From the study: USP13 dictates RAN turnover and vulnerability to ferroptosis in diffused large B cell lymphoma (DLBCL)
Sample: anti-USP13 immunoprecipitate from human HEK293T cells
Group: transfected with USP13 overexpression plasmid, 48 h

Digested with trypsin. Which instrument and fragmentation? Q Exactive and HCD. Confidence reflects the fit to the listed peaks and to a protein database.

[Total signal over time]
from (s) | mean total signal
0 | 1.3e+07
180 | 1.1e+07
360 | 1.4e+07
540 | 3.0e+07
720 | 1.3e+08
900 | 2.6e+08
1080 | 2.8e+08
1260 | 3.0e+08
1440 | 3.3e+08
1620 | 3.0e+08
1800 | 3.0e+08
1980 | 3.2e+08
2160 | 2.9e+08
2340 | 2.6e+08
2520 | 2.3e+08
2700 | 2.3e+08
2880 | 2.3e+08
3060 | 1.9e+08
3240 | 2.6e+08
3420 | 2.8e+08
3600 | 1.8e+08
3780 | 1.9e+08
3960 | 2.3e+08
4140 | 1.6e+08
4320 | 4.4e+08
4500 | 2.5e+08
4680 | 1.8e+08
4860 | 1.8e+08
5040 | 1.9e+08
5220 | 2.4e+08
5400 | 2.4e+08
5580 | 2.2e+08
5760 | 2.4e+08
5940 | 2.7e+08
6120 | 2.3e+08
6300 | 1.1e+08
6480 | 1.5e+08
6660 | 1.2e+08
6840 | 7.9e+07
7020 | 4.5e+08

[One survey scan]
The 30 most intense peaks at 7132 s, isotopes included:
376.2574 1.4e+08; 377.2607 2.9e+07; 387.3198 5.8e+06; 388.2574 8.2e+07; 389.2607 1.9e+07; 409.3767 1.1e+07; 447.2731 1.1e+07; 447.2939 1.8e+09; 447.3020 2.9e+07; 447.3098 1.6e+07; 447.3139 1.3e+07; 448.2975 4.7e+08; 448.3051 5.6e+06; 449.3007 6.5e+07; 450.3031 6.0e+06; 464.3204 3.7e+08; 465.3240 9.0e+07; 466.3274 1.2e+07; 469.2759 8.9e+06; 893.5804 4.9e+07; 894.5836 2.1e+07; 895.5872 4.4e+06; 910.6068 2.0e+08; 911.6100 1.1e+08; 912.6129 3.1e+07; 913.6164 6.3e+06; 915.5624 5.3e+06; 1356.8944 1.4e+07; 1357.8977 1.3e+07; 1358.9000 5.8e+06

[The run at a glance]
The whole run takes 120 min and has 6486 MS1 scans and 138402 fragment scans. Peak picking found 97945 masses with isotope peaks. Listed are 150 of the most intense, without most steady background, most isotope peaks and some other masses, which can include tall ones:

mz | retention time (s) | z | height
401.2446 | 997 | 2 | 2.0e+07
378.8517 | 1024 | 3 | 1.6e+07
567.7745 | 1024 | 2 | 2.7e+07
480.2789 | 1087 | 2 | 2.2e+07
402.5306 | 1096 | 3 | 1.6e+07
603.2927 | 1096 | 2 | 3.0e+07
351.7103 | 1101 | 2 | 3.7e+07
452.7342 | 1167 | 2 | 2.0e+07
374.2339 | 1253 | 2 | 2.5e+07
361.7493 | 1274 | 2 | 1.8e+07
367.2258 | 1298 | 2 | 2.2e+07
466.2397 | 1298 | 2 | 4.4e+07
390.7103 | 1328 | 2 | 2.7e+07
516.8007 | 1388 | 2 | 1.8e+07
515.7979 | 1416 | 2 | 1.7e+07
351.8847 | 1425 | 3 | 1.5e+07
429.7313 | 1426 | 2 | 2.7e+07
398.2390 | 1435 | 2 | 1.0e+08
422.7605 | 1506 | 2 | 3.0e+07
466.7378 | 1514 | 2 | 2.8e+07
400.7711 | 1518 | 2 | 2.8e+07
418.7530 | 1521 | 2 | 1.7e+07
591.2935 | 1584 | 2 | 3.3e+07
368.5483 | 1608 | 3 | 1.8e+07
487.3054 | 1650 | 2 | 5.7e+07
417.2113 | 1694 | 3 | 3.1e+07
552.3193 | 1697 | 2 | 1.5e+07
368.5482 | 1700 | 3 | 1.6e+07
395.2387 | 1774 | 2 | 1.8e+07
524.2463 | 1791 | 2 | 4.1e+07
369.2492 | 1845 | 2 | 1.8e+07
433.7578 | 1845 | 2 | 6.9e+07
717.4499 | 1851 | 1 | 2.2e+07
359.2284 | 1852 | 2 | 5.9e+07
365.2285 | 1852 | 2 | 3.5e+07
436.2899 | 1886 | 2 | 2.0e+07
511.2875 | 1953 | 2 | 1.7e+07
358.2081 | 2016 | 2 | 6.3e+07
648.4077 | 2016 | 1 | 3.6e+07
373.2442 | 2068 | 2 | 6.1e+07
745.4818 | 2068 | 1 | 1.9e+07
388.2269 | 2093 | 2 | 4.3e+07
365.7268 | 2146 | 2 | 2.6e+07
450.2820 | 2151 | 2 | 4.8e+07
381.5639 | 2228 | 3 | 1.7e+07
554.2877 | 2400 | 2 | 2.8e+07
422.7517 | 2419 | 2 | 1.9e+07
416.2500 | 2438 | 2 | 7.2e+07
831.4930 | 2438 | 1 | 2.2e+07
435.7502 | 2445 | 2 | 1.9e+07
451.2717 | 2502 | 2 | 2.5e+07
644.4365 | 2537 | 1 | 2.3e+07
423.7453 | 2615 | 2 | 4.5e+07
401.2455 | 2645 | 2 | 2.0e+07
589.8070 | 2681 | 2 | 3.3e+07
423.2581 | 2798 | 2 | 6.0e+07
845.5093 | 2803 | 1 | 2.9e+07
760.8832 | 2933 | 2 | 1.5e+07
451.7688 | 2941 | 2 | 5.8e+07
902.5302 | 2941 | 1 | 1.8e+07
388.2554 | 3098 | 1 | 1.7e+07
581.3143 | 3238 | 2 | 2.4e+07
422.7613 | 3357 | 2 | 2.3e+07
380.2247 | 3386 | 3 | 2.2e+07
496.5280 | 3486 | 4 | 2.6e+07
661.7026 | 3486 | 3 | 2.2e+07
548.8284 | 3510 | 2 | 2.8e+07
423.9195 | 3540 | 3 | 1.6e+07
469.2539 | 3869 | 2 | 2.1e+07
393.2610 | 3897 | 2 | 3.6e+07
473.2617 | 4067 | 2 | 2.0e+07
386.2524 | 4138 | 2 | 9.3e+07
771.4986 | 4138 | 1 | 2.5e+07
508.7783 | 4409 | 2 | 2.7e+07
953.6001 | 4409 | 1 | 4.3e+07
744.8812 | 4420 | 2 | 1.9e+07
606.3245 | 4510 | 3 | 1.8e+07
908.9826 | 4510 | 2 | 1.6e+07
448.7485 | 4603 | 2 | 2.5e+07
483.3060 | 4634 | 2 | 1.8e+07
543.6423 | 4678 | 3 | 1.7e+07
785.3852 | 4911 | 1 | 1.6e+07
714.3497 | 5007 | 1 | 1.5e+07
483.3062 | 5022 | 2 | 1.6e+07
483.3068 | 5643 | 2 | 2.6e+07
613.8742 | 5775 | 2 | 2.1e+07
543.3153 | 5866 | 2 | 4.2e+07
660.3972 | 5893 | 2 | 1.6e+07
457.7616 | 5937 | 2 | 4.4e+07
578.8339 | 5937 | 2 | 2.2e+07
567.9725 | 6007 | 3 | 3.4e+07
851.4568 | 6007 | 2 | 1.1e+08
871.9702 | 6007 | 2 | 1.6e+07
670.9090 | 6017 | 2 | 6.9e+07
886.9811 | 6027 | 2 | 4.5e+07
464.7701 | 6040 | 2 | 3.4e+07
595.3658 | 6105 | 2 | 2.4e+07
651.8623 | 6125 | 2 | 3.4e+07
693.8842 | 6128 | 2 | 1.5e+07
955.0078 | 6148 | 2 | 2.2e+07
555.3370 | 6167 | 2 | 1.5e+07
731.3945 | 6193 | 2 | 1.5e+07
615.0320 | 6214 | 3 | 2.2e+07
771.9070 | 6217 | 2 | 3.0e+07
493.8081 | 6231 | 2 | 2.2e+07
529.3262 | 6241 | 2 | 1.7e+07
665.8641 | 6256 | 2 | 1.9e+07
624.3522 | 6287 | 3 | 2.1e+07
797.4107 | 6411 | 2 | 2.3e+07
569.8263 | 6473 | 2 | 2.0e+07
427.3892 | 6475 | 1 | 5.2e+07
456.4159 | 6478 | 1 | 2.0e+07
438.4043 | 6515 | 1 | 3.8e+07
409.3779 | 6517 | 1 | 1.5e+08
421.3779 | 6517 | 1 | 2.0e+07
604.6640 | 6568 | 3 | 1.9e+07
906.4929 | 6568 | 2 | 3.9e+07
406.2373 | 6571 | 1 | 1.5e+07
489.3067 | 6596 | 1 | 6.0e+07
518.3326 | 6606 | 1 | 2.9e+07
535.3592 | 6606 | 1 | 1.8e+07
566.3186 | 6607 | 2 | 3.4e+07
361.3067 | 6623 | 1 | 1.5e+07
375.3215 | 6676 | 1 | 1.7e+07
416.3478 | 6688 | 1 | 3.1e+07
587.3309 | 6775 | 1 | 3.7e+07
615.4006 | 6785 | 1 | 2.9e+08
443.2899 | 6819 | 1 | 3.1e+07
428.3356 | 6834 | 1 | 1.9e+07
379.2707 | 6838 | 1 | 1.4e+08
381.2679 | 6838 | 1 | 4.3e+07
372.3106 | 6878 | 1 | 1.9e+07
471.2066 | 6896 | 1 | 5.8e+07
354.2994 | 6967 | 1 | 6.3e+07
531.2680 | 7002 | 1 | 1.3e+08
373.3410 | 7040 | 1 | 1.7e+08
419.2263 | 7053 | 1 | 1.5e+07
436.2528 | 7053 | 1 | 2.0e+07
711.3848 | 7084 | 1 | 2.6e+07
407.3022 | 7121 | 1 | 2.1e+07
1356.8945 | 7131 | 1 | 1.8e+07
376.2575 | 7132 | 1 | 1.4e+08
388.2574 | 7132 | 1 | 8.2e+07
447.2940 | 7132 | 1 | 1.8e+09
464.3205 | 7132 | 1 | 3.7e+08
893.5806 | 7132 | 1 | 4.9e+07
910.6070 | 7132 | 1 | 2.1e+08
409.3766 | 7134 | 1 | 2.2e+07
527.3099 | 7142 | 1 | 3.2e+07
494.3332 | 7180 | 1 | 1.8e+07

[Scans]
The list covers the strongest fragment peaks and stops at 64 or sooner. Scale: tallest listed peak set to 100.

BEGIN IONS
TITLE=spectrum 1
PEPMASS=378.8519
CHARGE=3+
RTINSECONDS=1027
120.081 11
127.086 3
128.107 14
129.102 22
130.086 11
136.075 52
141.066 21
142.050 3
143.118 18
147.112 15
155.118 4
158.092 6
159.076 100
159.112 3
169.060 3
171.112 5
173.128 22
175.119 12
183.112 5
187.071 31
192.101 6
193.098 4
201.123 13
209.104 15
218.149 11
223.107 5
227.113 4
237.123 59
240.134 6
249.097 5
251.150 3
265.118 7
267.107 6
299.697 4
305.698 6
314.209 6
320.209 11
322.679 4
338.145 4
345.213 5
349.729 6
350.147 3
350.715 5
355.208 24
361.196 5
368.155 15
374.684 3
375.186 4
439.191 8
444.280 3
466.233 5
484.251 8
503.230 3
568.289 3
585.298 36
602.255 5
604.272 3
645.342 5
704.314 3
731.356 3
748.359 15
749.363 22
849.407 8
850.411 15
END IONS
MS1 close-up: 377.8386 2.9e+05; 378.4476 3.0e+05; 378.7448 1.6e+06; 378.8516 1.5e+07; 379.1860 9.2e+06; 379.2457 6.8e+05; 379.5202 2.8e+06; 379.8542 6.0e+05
Best match: DAVTYTEHAK
ID confidence: 0.99
Ion assignments:
129.102: y1-H2O
130.086: y1-NH3
136.075: Y immonium
143.118: AV-CO internal
147.112: y1
159.076: a2
169.060: b2-H2O
171.112: AV internal
187.071: b2
201.123: y2-NH3
209.104: HA internal
218.149: y2
237.123: TY-CO internal
249.097: EH-H2O internal
265.118: TY internal
267.107: EH internal
338.145: EHA internal
350.147: TEH-H2O internal
355.208: y3
368.155: TEH internal
374.684: y6(2+)
439.191: TEHA internal
484.251: y4
585.298: y5
748.359: y6
849.407: y7

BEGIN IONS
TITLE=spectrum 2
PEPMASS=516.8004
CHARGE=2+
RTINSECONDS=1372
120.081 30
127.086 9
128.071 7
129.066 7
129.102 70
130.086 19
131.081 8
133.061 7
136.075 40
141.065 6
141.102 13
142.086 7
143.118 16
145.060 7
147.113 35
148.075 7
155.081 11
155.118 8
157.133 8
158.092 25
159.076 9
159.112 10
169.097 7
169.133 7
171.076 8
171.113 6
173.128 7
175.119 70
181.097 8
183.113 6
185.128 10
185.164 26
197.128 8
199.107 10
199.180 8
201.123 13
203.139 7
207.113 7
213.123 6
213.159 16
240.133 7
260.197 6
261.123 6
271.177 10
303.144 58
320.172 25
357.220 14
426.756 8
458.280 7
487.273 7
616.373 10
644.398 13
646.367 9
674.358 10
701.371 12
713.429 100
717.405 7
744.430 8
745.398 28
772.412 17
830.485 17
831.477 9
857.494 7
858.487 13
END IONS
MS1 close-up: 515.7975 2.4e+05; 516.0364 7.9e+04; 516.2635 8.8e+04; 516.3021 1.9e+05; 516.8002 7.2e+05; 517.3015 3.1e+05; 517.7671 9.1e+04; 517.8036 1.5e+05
Best match: YRPGTVALR
ID confidence: 0.98
Ion assignments:
127.086: PG-CO internal
131.081: GT-CO internal
136.075: Y immonium
141.065: GT-H2O internal
143.118: VA-CO internal
155.081: PG internal
157.133: AL-CO internal
158.092: y1-NH3
159.076: GT internal
171.113: VA internal
173.128: TV-CO internal
175.119: y1
183.113: TV-H2O internal
185.128: AL internal
201.123: TV internal
271.177: y2-NH3
303.144: b2-NH3
320.172: b2
357.220: y7(2+)
426.756: y8-NH3(2+)
616.373: y6
646.367: a6
674.358: b6
713.429: y7
717.405: a7
745.398: b7
830.485: a8
858.487: b8

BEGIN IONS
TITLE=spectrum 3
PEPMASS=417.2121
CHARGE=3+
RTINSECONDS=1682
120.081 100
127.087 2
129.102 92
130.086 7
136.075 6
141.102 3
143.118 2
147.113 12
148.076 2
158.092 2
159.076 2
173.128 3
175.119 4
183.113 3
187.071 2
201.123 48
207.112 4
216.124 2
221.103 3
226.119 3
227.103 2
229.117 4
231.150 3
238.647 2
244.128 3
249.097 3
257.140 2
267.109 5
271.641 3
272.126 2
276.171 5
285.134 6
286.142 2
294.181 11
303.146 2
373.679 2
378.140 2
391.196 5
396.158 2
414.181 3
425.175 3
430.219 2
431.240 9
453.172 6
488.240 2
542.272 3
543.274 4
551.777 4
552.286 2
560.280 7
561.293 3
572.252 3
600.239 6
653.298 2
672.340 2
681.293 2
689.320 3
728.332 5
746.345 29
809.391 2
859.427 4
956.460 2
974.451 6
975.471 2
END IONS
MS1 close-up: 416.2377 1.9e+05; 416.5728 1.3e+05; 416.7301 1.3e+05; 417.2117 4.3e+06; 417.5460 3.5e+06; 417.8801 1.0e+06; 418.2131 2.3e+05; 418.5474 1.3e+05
Best match: FKDLGEEHFK
ID confidence: 0.99
Ion assignments:
120.081: F immonium
129.102: y1-H2O
130.086: y1-NH3
147.113: y1
159.076: GE-CO internal
187.071: GE internal
201.123: DL-CO internal
216.124: y3(2+)
229.117: DL internal
244.128: b4-NH3(2+)
249.097: EH-H2O internal
257.140: HF-CO internal
267.109: EH internal
271.641: y4-H2O(2+)
276.171: b2
285.134: HF internal
286.142: DLG internal
294.181: y2
373.679: y6(2+)
391.196: b3
430.219: y7(2+)
431.240: y3
453.172: GEEH internal
542.272: y4-H2O
543.274: y9-NH3(2+)
551.777: y9(2+)
560.280: y4
561.293: b5
672.340: b6-H2O
689.320: y5
728.332: y6-H2O
746.345: y6
859.427: y7
956.460: b8
974.451: y8

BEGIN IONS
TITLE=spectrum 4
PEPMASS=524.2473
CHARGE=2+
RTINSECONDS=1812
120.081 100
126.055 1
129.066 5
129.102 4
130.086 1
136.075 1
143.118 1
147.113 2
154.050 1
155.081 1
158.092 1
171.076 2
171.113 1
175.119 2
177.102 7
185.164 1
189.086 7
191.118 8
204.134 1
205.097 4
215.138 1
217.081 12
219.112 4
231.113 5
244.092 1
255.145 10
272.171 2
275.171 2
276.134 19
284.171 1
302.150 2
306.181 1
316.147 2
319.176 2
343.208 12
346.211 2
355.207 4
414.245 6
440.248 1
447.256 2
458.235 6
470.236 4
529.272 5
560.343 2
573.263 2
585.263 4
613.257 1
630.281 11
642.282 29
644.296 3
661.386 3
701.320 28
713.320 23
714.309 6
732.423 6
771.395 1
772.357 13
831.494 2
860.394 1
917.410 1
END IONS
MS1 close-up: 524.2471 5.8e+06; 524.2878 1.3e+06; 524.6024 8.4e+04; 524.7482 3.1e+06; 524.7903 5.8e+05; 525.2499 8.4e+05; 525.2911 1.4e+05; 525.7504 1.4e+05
Best match: AGFAGDDAPRA
ID confidence: 0.99
Ion assignments:
120.081: F immonium
129.066: b2
177.102: GF-CO internal
191.118: FA-CO internal
205.097: GF internal
219.112: FA internal
244.092: AGD internal
276.134: b3
343.208: y3
414.245: y4
529.272: y5
644.296: y6
701.320: y7
772.357: y8

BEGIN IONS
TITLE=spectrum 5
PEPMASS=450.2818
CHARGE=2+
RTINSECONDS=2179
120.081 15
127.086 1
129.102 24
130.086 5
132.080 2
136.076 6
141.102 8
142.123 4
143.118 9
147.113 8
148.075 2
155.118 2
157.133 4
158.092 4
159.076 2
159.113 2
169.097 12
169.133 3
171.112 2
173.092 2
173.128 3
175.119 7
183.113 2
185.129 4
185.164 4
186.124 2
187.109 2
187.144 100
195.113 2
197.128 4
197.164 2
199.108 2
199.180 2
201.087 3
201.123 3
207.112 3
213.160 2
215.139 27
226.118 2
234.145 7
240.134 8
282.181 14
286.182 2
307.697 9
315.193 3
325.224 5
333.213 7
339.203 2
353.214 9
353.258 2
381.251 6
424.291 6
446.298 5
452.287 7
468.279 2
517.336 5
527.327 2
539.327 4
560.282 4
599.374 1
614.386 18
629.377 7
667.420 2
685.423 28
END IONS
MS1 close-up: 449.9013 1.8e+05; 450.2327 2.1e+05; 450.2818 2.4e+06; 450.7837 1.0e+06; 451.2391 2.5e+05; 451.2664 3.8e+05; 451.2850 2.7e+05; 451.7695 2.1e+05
Best match: TIAPALVSK
ID confidence: 0.99
Ion assignments:
129.102: y1-H2O
130.086: y1-NH3
141.102: AP-CO internal
147.113: y1
157.133: IA-CO internal
159.113: VS-CO internal
169.097: AP internal
185.129: IA internal
185.164: LV-CO internal
187.109: VS internal
187.144: a2
197.128: b2-H2O
213.160: LV internal
215.139: b2
234.145: y2
240.134: APA internal
282.181: IAP internal
307.697: y6(2+)
333.213: y3
381.251: PALV internal
446.298: y4
468.279: PALVS internal
517.336: y5
614.386: y6
667.420: y7-H2O
685.423: y7

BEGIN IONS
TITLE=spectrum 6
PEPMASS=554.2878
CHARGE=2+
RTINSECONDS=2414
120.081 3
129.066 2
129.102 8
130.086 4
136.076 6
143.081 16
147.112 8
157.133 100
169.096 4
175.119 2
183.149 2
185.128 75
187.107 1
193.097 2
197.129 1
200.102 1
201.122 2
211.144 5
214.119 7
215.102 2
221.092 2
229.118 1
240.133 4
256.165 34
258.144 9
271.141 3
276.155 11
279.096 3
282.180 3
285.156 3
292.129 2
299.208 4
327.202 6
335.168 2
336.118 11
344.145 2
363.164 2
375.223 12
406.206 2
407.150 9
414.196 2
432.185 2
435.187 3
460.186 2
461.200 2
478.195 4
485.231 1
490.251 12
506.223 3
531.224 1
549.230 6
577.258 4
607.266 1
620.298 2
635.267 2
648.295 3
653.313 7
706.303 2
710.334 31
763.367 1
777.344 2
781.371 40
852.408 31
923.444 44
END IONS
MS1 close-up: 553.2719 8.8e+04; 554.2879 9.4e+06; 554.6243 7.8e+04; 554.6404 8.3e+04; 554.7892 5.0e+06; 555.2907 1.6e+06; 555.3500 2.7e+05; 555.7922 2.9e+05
Best match: ALAAAGYDVEK
ID confidence: 0.99
Ion assignments:
129.066: AG internal
129.102: y1-H2O
130.086: y1-NH3
136.076: Y immonium
143.081: AA internal
147.112: y1
157.133: a2
185.128: b2
187.107: DV-CO internal
193.097: GY-CO internal
200.102: AAG internal
201.122: VE-CO internal
214.119: AAA internal
215.102: DV internal
221.092: GY internal
229.118: VE internal
256.165: b3
258.144: y2-H2O
271.141: AAAG internal
276.155: y2
279.096: YD internal
292.129: AGY internal
299.208: a4
327.202: b4
336.118: GYD internal
344.145: DVE internal
363.164: AAGY internal
375.223: y3
435.187: GYDV internal
490.251: y4
653.313: y5
710.334: y6
763.367: y7-H2O
781.371: y7
852.408: y8
923.444: y9

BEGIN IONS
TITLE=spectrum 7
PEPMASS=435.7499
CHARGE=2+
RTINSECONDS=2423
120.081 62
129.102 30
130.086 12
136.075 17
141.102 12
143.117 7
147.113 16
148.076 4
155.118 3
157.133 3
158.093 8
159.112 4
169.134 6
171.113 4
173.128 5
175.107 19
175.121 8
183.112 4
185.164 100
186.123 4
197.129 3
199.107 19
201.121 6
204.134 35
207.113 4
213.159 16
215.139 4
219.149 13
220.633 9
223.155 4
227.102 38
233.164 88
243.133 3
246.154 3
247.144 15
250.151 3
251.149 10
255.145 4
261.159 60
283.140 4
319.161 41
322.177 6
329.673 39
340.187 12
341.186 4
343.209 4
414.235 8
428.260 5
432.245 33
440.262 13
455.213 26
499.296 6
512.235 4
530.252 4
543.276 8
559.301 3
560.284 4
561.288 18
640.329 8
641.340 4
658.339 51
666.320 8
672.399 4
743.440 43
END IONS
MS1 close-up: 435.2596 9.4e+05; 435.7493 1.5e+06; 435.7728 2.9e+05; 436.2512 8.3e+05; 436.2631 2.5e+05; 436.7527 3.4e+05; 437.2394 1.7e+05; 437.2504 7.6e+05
Best match: VIPELN[+0.9840]GK
ID confidence: 0.99
Ion assignments:
129.102: y1-H2O
130.086: y1-NH3
147.113: y1
185.164: a2
186.123: y2-H2O
204.134: y2
213.159: b2
319.161: y3
322.177: IPE-H2O internal
329.673: y6(2+)
340.187: IPE internal
414.235: y4-H2O
432.245: y4
455.213: PELN[+0.9840] internal
512.235: PELN[+0.9840]G internal
543.276: y5-H2O
561.288: y5
640.329: y6-H2O
658.339: y6

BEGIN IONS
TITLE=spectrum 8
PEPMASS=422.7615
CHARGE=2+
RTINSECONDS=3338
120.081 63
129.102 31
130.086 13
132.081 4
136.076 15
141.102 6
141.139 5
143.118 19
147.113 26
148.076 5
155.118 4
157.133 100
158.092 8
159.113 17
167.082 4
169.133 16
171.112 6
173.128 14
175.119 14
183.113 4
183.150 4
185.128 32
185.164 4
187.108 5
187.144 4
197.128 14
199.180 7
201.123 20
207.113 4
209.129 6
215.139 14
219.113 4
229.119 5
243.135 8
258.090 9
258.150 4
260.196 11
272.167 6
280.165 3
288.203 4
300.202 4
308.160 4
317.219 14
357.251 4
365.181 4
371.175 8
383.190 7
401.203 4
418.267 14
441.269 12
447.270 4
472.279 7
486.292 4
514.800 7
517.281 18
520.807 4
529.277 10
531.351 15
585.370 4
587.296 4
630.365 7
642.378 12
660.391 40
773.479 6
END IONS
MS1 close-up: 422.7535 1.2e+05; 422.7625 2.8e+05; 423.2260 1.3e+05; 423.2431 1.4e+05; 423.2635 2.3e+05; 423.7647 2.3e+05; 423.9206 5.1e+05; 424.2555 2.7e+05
Best match: ALELTGLK
ID confidence: 0.99
Ion assignments:
129.102: y1-H2O
130.086: y1-NH3
147.113: y1
157.133: a2
185.128: b2
201.123: y4-NH3(2+)
260.196: y2
317.219: y3
401.203: ELTG internal
418.267: y4
531.351: y5
642.378: y6-H2O
660.391: y6
773.479: y7

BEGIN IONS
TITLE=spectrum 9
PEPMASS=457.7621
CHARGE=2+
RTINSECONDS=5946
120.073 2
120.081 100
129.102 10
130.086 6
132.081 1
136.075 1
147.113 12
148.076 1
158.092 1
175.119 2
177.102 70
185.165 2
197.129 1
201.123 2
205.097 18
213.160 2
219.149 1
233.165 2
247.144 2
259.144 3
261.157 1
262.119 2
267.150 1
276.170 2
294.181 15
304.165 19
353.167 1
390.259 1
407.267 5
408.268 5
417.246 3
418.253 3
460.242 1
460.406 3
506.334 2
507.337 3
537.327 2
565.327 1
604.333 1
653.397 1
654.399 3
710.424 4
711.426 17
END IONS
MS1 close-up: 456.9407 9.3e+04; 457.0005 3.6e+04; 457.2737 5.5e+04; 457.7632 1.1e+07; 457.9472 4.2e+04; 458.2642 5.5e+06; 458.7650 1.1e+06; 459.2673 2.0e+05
Best match: GFGFVLFK
ID confidence: 0.99
Ion assignments:
120.081: F immonium
129.102: y1-H2O
130.086: y1-NH3
147.113: y1
177.102: a2
185.165: VL-CO internal
205.097: b2
213.160: VL internal
219.149: FV-CO internal
233.165: LF-CO internal
247.144: FV internal
261.157: LF internal
262.119: b3
276.170: y2-H2O
294.181: y2
304.165: GFV internal
407.267: y3
417.246: GFVL internal
506.334: y4
653.397: y5
710.424: y6

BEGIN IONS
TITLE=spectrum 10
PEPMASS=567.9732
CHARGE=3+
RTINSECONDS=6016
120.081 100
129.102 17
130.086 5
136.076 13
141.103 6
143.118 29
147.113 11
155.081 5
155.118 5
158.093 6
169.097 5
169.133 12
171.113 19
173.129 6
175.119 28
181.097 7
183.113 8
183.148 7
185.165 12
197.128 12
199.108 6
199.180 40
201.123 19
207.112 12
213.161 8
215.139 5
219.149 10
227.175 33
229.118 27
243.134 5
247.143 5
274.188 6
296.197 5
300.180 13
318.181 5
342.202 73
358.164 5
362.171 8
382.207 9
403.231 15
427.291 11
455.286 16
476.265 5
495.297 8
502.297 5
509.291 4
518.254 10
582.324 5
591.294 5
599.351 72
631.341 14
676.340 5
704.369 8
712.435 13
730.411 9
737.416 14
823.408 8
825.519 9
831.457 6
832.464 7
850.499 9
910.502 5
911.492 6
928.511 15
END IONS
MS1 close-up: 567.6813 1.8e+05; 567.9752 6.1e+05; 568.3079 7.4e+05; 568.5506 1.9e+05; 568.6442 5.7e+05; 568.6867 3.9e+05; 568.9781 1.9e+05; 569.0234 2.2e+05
Best match: AVFVDLEPTVIDEVR
ID confidence: 0.99
Ion assignments:
120.081: F immonium
143.118: a2
158.093: y1-NH3
171.113: b2
175.119: y1
274.188: y2
318.181: b3
358.164: DLE internal
362.171: FVD internal
403.231: y3
518.254: y4
631.341: y5
730.411: y6
831.457: y7
910.502: y8-H2O
911.492: y8-NH3
928.511: y8

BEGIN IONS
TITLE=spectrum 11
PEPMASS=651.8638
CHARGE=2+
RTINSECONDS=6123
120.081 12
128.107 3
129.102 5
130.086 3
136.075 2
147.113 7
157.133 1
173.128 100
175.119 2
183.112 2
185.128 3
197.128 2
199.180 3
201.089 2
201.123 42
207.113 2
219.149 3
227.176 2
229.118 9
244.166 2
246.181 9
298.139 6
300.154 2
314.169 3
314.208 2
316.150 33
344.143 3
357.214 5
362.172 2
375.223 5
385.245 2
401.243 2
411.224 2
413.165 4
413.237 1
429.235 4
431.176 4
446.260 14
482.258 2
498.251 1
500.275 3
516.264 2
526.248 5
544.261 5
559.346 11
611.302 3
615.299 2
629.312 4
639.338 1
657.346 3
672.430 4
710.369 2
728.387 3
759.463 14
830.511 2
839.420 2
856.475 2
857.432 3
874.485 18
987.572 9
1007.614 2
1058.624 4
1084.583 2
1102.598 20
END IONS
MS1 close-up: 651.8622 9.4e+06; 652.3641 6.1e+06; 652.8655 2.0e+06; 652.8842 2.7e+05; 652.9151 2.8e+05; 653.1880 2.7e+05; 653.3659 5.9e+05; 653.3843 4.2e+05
Best match: SLDLDSIIAEVK
ID confidence: 0.99
Ion assignments:
129.102: y1-H2O
130.086: y1-NH3
147.113: y1
157.133: IA-CO internal
173.128: a2
183.112: b2-H2O
185.128: IA internal
199.180: II-CO internal
201.123: b2
227.176: II internal
229.118: LD internal
246.181: y2
298.139: b3-H2O
300.154: AEV internal
314.169: IAE internal
314.208: SII internal
316.150: b3
344.143: DLD internal
357.214: y3-H2O
375.223: y3
385.245: SIIA internal
411.224: b4-H2O
413.237: IAEV internal
429.235: b4
431.176: DLDS internal
446.260: y4
516.264: a5
526.248: b5-H2O
544.261: b5
559.346: y5
672.430: y6
759.463: y7
856.475: y8-H2O
874.485: y8
987.572: y9
1084.583: y10-H2O
1102.598: y10

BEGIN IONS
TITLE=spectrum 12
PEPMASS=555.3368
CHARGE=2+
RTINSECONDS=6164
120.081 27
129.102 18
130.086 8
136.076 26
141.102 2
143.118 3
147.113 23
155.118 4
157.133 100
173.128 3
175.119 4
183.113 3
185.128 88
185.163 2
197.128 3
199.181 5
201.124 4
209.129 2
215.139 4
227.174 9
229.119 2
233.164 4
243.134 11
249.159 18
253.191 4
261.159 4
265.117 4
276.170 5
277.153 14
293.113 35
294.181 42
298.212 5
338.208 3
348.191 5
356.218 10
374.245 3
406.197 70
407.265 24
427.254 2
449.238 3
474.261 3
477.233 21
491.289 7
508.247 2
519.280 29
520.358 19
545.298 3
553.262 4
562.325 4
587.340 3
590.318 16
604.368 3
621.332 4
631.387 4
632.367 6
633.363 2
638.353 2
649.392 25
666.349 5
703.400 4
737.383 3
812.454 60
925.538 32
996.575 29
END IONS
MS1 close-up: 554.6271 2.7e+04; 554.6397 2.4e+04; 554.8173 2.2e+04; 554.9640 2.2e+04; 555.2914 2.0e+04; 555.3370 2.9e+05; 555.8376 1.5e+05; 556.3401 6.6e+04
Best match: IAIYELLFK
ID confidence: 0.99
Ion assignments:
120.081: F immonium
129.102: y1-H2O
130.086: y1-NH3
136.076: Y immonium
147.113: y1
157.133: a2
185.128: b2
199.181: LL-CO internal
215.139: EL-CO internal
227.174: LL internal
233.164: LF-CO internal
243.134: EL internal
261.159: LF internal
265.117: YE-CO internal
276.170: y2-H2O
277.153: y2-NH3
293.113: YE internal
294.181: y2
298.212: b3
338.208: ELL-H2O internal
348.191: AIY internal
356.218: ELL internal
374.245: LLF internal
406.197: IYE internal
407.265: y3
477.233: AIYE internal
519.280: IYEL internal
562.325: a5
590.318: b5
631.387: y5-H2O
632.367: y5-NH3
649.392: y5
703.400: b6
812.454: y6
925.538: y7
996.575: y8

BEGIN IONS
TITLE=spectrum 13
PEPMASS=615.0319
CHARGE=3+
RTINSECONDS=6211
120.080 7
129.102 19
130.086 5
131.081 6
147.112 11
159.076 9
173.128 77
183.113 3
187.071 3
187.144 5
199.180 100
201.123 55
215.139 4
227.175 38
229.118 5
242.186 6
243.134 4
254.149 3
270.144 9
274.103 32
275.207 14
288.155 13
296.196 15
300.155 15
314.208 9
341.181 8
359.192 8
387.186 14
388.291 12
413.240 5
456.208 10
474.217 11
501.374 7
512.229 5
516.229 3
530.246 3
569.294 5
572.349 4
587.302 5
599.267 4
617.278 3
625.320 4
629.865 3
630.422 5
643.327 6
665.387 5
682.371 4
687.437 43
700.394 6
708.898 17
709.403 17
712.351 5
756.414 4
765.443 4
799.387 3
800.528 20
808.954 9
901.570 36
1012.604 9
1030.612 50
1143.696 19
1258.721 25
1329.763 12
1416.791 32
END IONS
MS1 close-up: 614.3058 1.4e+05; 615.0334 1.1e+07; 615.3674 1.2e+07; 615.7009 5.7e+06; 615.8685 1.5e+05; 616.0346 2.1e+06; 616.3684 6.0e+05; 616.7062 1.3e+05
Best match: ILSISADIETIGEILKK
ID confidence: 0.99
Ion assignments:
129.102: y1-H2O
130.086: y1-NH3
131.081: SA-CO internal
147.112: y1
159.076: SA internal
173.128: LS-CO internal
183.113: LS-H2O internal
187.071: AD internal
187.144: TI-CO internal
199.180: a2
201.123: LS internal
215.139: TI internal
227.175: b2
229.118: DI internal
242.186: LK internal
243.134: IE internal
270.144: SIS-H2O internal
274.103: SAD internal
275.207: y2
288.155: SIS internal
296.196: b3-H2O
300.155: ADI internal
314.208: b3
359.192: SISA internal
387.186: ISAD internal
388.291: y3
413.240: IGEI internal
501.374: y4
572.349: y10(2+)
629.865: y11(2+)
630.422: y5
665.387: y12(2+)
682.371: b7-H2O
687.437: y6
700.394: b7
708.898: y13(2+)
709.403: y13(2+) 13C
765.443: y14(2+)
800.528: y7
808.954: y15(2+)
901.570: y8
1012.604: y9-H2O
1030.612: y9
1143.696: y10
1258.721: y11
1329.763: y12
1416.791: y13

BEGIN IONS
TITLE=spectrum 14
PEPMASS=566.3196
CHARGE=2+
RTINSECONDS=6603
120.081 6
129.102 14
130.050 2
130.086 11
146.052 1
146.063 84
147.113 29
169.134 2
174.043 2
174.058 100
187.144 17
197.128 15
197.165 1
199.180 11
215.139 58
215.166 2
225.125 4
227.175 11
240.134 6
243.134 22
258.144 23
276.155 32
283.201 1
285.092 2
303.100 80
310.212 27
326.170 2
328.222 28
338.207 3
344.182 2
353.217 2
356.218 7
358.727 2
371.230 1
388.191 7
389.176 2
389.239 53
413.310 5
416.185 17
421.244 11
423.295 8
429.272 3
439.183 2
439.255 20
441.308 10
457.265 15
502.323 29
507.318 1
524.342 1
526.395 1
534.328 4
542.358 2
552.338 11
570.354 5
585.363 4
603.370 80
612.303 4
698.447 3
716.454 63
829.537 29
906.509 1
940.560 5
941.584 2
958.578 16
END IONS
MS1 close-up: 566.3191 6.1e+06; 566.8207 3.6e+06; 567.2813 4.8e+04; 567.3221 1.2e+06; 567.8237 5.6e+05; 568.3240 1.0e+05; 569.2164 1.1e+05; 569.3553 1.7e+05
Best match: [+42.0106]-MELITILEK
ID confidence: 0.99
Ion assignments:
129.102: y1-H2O
130.086: y1-NH3
146.063: a1
147.113: y1
174.058: b1
187.144: IT-CO internal
197.128: IT-H2O internal
199.180: LI-CO internal
215.139: IT internal
225.125: EL-H2O internal
227.175: LI internal
243.134: EL internal
258.144: y2-H2O
276.155: y2
285.092: b2-H2O
303.100: b2
310.212: LIT-H2O internal
328.222: LIT internal
338.207: ELI-H2O internal
356.218: ELI internal
358.727: y6(2+)
371.230: y3-H2O
388.191: a3
389.239: y3
416.185: b3
441.308: LITI internal
457.265: ELIT internal
502.323: y4
585.363: y5-H2O
603.370: y5
612.303: b5-H2O
698.447: y6-H2O
716.454: y6
829.537: y7
958.578: y8

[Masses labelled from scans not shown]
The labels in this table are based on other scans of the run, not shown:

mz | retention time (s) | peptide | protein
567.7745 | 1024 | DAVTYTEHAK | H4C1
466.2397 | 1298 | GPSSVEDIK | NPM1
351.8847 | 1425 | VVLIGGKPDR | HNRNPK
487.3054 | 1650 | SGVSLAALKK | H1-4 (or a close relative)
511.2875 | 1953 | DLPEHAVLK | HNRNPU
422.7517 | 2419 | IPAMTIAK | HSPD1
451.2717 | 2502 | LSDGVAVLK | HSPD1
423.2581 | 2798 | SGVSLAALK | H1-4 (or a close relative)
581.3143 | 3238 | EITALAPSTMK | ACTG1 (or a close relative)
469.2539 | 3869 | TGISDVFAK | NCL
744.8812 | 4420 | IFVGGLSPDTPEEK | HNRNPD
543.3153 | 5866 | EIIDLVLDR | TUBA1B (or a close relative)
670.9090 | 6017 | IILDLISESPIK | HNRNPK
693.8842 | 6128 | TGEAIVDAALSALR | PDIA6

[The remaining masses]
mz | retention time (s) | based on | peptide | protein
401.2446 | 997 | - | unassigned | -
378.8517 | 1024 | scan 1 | DAVTYTEHAK | H4C1
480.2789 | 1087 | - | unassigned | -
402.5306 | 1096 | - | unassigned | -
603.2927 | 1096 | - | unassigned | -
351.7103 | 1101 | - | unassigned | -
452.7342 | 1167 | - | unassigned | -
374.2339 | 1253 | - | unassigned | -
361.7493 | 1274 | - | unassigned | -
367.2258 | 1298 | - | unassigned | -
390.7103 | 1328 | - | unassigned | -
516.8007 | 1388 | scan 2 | YRPGTVALR | H3-3A (or a close relative)
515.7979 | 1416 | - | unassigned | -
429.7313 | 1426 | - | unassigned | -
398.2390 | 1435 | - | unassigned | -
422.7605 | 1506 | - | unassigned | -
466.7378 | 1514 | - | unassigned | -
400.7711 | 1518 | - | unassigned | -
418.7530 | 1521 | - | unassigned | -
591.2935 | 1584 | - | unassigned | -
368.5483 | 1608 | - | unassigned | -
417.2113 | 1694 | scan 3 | FKDLGEEHFK | ALB of Bos taurus, a contaminant
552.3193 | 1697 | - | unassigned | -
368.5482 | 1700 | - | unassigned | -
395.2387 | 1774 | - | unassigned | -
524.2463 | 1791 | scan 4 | AGFAGDDAPRA | ACTG1 (or a close relative)
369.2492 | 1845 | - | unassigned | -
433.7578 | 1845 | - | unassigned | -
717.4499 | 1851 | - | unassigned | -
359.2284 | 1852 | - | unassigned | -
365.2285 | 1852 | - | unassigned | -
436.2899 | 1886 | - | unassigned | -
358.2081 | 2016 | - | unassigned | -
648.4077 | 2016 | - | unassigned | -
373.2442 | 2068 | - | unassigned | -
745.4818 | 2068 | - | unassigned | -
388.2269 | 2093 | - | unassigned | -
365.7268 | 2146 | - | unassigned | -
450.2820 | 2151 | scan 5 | TIAPALVSK | ENO1
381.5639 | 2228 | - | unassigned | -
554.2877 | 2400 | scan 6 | ALAAAGYDVEK | H1-4 (or a close relative)
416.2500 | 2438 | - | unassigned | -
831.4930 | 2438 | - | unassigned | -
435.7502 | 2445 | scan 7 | VIPELN[+0.9840]GK | GAPDH
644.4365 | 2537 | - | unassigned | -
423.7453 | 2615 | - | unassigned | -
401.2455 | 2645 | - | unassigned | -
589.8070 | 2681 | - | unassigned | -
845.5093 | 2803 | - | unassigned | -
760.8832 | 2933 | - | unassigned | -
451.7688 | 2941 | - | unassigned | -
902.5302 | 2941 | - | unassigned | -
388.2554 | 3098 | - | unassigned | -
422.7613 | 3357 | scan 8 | ALELTGLK | NCL
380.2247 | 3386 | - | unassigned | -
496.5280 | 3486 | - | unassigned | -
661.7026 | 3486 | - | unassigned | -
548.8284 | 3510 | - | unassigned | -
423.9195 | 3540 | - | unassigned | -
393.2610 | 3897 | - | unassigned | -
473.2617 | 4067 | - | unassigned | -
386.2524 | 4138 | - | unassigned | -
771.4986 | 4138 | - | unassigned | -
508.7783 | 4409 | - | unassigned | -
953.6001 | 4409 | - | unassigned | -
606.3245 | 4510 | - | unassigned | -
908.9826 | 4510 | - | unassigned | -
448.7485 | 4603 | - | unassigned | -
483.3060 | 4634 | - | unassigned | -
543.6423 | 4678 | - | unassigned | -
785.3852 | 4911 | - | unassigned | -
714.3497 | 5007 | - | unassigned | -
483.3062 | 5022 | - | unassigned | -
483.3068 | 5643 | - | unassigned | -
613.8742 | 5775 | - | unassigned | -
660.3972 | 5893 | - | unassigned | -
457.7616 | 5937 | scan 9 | GFGFVLFK | HNRNPD (or a close relative)
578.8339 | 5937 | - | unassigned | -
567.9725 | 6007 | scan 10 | AVFVDLEPTVIDEVR | TUBA1B (or a close relative)
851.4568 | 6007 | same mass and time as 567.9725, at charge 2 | AVFVDLEPTVIDEVR | TUBA1B (or a close relative)
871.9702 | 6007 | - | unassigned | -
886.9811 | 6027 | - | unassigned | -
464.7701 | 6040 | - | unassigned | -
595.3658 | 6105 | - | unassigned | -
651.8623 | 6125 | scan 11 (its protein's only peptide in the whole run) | SLDLDSIIAEVK | KRT1 (or a close relative), a contaminant (rests on one peptide)
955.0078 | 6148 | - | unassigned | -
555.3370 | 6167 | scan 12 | IAIYELLFK | RPS10
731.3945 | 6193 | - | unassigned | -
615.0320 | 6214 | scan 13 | ILSISADIETIGEILKK | HNRNPK
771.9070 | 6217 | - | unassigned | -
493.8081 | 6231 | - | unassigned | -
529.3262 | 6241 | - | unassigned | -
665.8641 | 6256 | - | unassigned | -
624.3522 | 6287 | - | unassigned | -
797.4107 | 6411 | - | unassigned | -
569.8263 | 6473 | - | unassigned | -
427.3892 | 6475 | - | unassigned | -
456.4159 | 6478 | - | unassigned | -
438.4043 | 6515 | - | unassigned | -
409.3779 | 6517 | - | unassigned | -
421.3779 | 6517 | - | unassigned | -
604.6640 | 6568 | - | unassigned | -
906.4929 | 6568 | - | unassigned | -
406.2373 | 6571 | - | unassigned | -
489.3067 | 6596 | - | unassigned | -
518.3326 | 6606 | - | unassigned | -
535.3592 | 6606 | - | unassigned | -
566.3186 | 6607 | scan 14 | [+42.0106]-MELITILEK | KPNB1
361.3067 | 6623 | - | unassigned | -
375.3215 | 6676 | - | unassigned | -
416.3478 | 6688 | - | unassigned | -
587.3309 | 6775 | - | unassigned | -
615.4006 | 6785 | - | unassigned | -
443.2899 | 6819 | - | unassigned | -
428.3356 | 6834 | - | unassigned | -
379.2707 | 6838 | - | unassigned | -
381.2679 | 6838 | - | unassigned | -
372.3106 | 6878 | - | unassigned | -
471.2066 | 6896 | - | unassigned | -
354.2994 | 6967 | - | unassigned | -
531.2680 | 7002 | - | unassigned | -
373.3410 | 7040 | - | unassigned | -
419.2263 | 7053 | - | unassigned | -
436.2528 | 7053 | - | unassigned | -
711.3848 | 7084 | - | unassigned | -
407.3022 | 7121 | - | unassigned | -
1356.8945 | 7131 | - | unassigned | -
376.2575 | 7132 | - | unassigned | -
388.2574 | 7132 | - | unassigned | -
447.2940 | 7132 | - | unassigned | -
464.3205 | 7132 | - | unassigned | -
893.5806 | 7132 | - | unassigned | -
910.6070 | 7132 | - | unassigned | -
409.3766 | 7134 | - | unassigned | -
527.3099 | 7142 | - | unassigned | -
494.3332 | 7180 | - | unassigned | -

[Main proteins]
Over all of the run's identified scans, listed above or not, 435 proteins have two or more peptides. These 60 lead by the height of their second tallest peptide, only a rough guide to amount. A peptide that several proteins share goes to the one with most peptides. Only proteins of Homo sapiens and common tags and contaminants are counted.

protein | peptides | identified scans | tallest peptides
Histone H1.4 (H1-4, P10412) | 10 | 46 | 6.0e+07 5.7e+07 4.5e+07
Actin, cytoplasmic 2 (ACTG1, P63261) (or a close relative) | 17 | 40 | 5.6e+07 4.1e+07 2.4e+07
Tubulin alpha-1B chain (TUBA1B, P68363) (or a close relative) | 9 | 33 | 4.2e+07 3.4e+07 7.3e+06
Albumin (ALB, P02769, Bos taurus), a common contaminant | 8 | 20 | 3.3e+07 3.1e+07 2.3e+06
60 kDa heat shock protein, mitochondrial (HSPD1, P10809) | 12 | 27 | 3.0e+07 2.5e+07 1.9e+07
Heterogeneous nuclear ribonucleoprotein K (HNRNPK, P61978) | 9 | 20 | 6.9e+07 2.2e+07 2.0e+07
Nucleolin (NCL, P19338) | 12 | 26 | 2.3e+07 2.1e+07 6.1e+06
Heterogeneous nuclear ribonucleoprotein D0 (HNRNPD, Q14103) | 3 | 11 | 4.4e+07 1.9e+07 1.1e+06
Pyruvate kinase PKM (PKM, P14618) | 7 | 21 | 1.5e+07 1.4e+07 4.5e+06
Glyceraldehyde-3-phosphate dehydrogenase (GAPDH, P04406) | 7 | 11 | 1.9e+07 1.4e+07 2.7e+06
Histone H2B type 3-B (H2BC26, Q8N257) (or a close relative) | 4 | 10 | 4.4e+08 1.4e+07 6.1e+05
Histone H4 (H4C1, P62805) | 5 | 17 | 2.7e+07 1.3e+07 7.9e+06
Malate dehydrogenase, mitochondrial (MDH2, P40926) | 7 | 19 | 1.1e+07 1.1e+07 5.4e+06
Heterogeneous nuclear ribonucleoprotein U (HNRNPU, Q00839) | 7 | 12 | 1.7e+07 1.1e+07 6.0e+06
Elongation factor 1-gamma (EEF1G, P26641) | 6 | 11 | 1.9e+07 1.1e+07 4.1e+06
Elongation factor 2 (EEF2, P13639) | 10 | 20 | 1.7e+07 9.4e+06 2.9e+06
L-lactate dehydrogenase A chain (LDHA, P00338) | 6 | 10 | 1.6e+07 8.9e+06 6.1e+06
L-lactate dehydrogenase B chain (LDHB, P07195) | 7 | 12 | 1.4e+07 8.6e+06 8.2e+06
Peptidyl-prolyl cis-trans isomerase A (PPIA, P62937) | 2 | 4 | 1.4e+07 8.3e+06
Elongation factor 1-alpha 1 (EEF1A1, P68104) (or a close relative) | 6 | 15 | 2.1e+07 7.9e+06 5.6e+06
Large ribosomal subunit protein uL10 (RPLP0, P05388) | 4 | 12 | 7.9e+06 7.9e+06 1.1e+06
Heterogeneous nuclear ribonucleoprotein A1 (HNRNPA1, P09651) (or a close relative) | 7 | 19 | 9.3e+06 7.8e+06 3.7e+06
T-complex protein 1 subunit beta (CCT2, P78371) | 9 | 19 | 9.4e+06 7.4e+06 6.6e+06
ATP synthase F(1) complex subunit beta, mitochondrial (ATP5F1B, P06576) | 11 | 19 | 1.5e+07 7.0e+06 4.4e+06
Hypoxanthine-guanine phosphoribosyltransferase (HPRT1, P00492) | 6 | 8 | 6.8e+06 6.0e+06 3.6e+06
Peroxiredoxin-6 (PRDX6, P30041) | 5 | 10 | 9.2e+06 5.6e+06 2.8e+06
Histone H2A.Z (H2AZ1, P0C0S5) (or a close relative) | 3 | 10 | 9.0e+06 5.4e+06 3.8e+06
ATP synthase F(1) complex subunit alpha, mitochondrial (ATP5F1A, P25705) | 9 | 23 | 9.3e+06 5.3e+06 4.3e+06
Heterogeneous nuclear ribonucleoproteins C1/C2 (HNRNPC, P07910) | 4 | 12 | 1.4e+07 5.3e+06 3.8e+06
Peroxiredoxin-4 (PRDX4, Q13162) | 4 | 9 | 8.3e+06 5.3e+06 4.4e+06
Non-selective voltage-gated ion channel VDAC2 (VDAC2, P45880) | 2 | 6 | 7.9e+06 5.3e+06
Heat shock protein HSP 90-beta (HSP90AB1, P08238) | 12 | 35 | 7.6e+06 5.1e+06 4.4e+06
Heterogeneous nuclear ribonucleoproteins A2/B1 (HNRNPA2B1, P22626) | 12 | 43 | 1.8e+07 5.0e+06 4.0e+06
Poly [ADP-ribose] polymerase 1 (PARP1, P09874) | 19 | 42 | 5.7e+06 5.0e+06 4.9e+06
Tubulin beta chain (TUBB, P07437) | 8 | 19 | 8.8e+06 5.0e+06 3.9e+06
Fructose-bisphosphate aldolase A (ALDOA, P04075) | 3 | 16 | 1.3e+07 4.9e+06 1.9e+06
Small ribosomal subunit protein eS4, X isoform (RPS4X, P62701) | 5 | 8 | 6.6e+06 4.4e+06 2.6e+06
X-ray repair cross-complementing protein 5 (XRCC5, P13010) | 9 | 16 | 4.3e+06 4.3e+06 2.2e+06
Probable ATP-dependent RNA helicase DDX17 (DDX17, Q92841) | 4 | 8 | 9.1e+06 4.3e+06 1.3e+05
RNA-binding motif protein, X chromosome (RBMX, P38159) | 4 | 5 | 4.6e+06 4.3e+06 2.7e+06
T-complex protein 1 subunit zeta (CCT6A, P40227) | 9 | 19 | 6.0e+06 4.2e+06 2.4e+06
Ubiquitin-ribosomal protein eL40 fusion protein (UBA52, P62987) (or a close relative) | 3 | 9 | 3.4e+07 4.0e+06 2.2e+06
Alpha-2-macroglobulin (A2M, Q7SIH1, Bos taurus), a common contaminant | 9 | 14 | 3.8e+06 3.7e+06 3.4e+06
ADP/ATP translocase 2 (SLC25A5, P05141) | 5 | 8 | 8.2e+06 3.7e+06 2.4e+06
Heterogeneous nuclear ribonucleoprotein A3 (HNRNPA3, P51991) | 6 | 12 | 1.0e+07 3.5e+06 2.3e+06
Small ribosomal subunit protein eS1 (RPS3A, P61247) | 6 | 7 | 3.7e+06 3.5e+06 1.3e+06
PC4 and SFRS1-interacting protein (PSIP1, O75475) | 2 | 7 | 8.1e+06 3.5e+06
Small ribosomal subunit protein uS5 (RPS2, P15880) | 4 | 7 | 7.3e+06 3.3e+06 9.3e+05
Protein disulfide-isomerase A3 (PDIA3, P30101) | 9 | 15 | 5.0e+06 3.2e+06 1.5e+06
Peroxiredoxin-2 (PRDX2, P32119) | 3 | 3 | 4.4e+06 3.2e+06 6.8e+05
Prohibitin 1 (PHB1, P35232) | 5 | 7 | 1.0e+07 3.1e+06 2.8e+06
Serine hydroxymethyltransferase, mitochondrial (SHMT2, P34897) | 7 | 11 | 3.0e+06 3.0e+06 1.0e+06
T-complex protein 1 subunit delta (CCT4, P50991) | 4 | 11 | 3.6e+06 3.0e+06 2.6e+06
X-ray repair cross-complementing protein 6 (XRCC6, P12956) | 13 | 19 | 7.5e+06 2.9e+06 2.3e+06
Splicing factor, proline- and glutamine-rich (SFPQ, P23246) | 7 | 14 | 4.3e+06 2.9e+06 2.0e+06
Protein disulfide-isomerase (P4HB, P07237) | 5 | 11 | 1.0e+07 2.9e+06 1.3e+06
Interleukin enhancer-binding factor 2 (ILF2, Q12905) | 5 | 13 | 6.1e+06 2.8e+06 7.3e+05
Phosphoglycerate kinase 1 (PGK1, P00558) | 7 | 13 | 3.5e+06 2.7e+06 2.5e+06
Ubiquitin-like modifier-activating enzyme 1 (UBA1, P22314) | 3 | 11 | 3.0e+06 2.7e+06 1.6e+06
Heat shock cognate 71 kDa protein (HSPA8, P11142) | 8 | 18 | 8.8e+06 2.6e+06 2.4e+06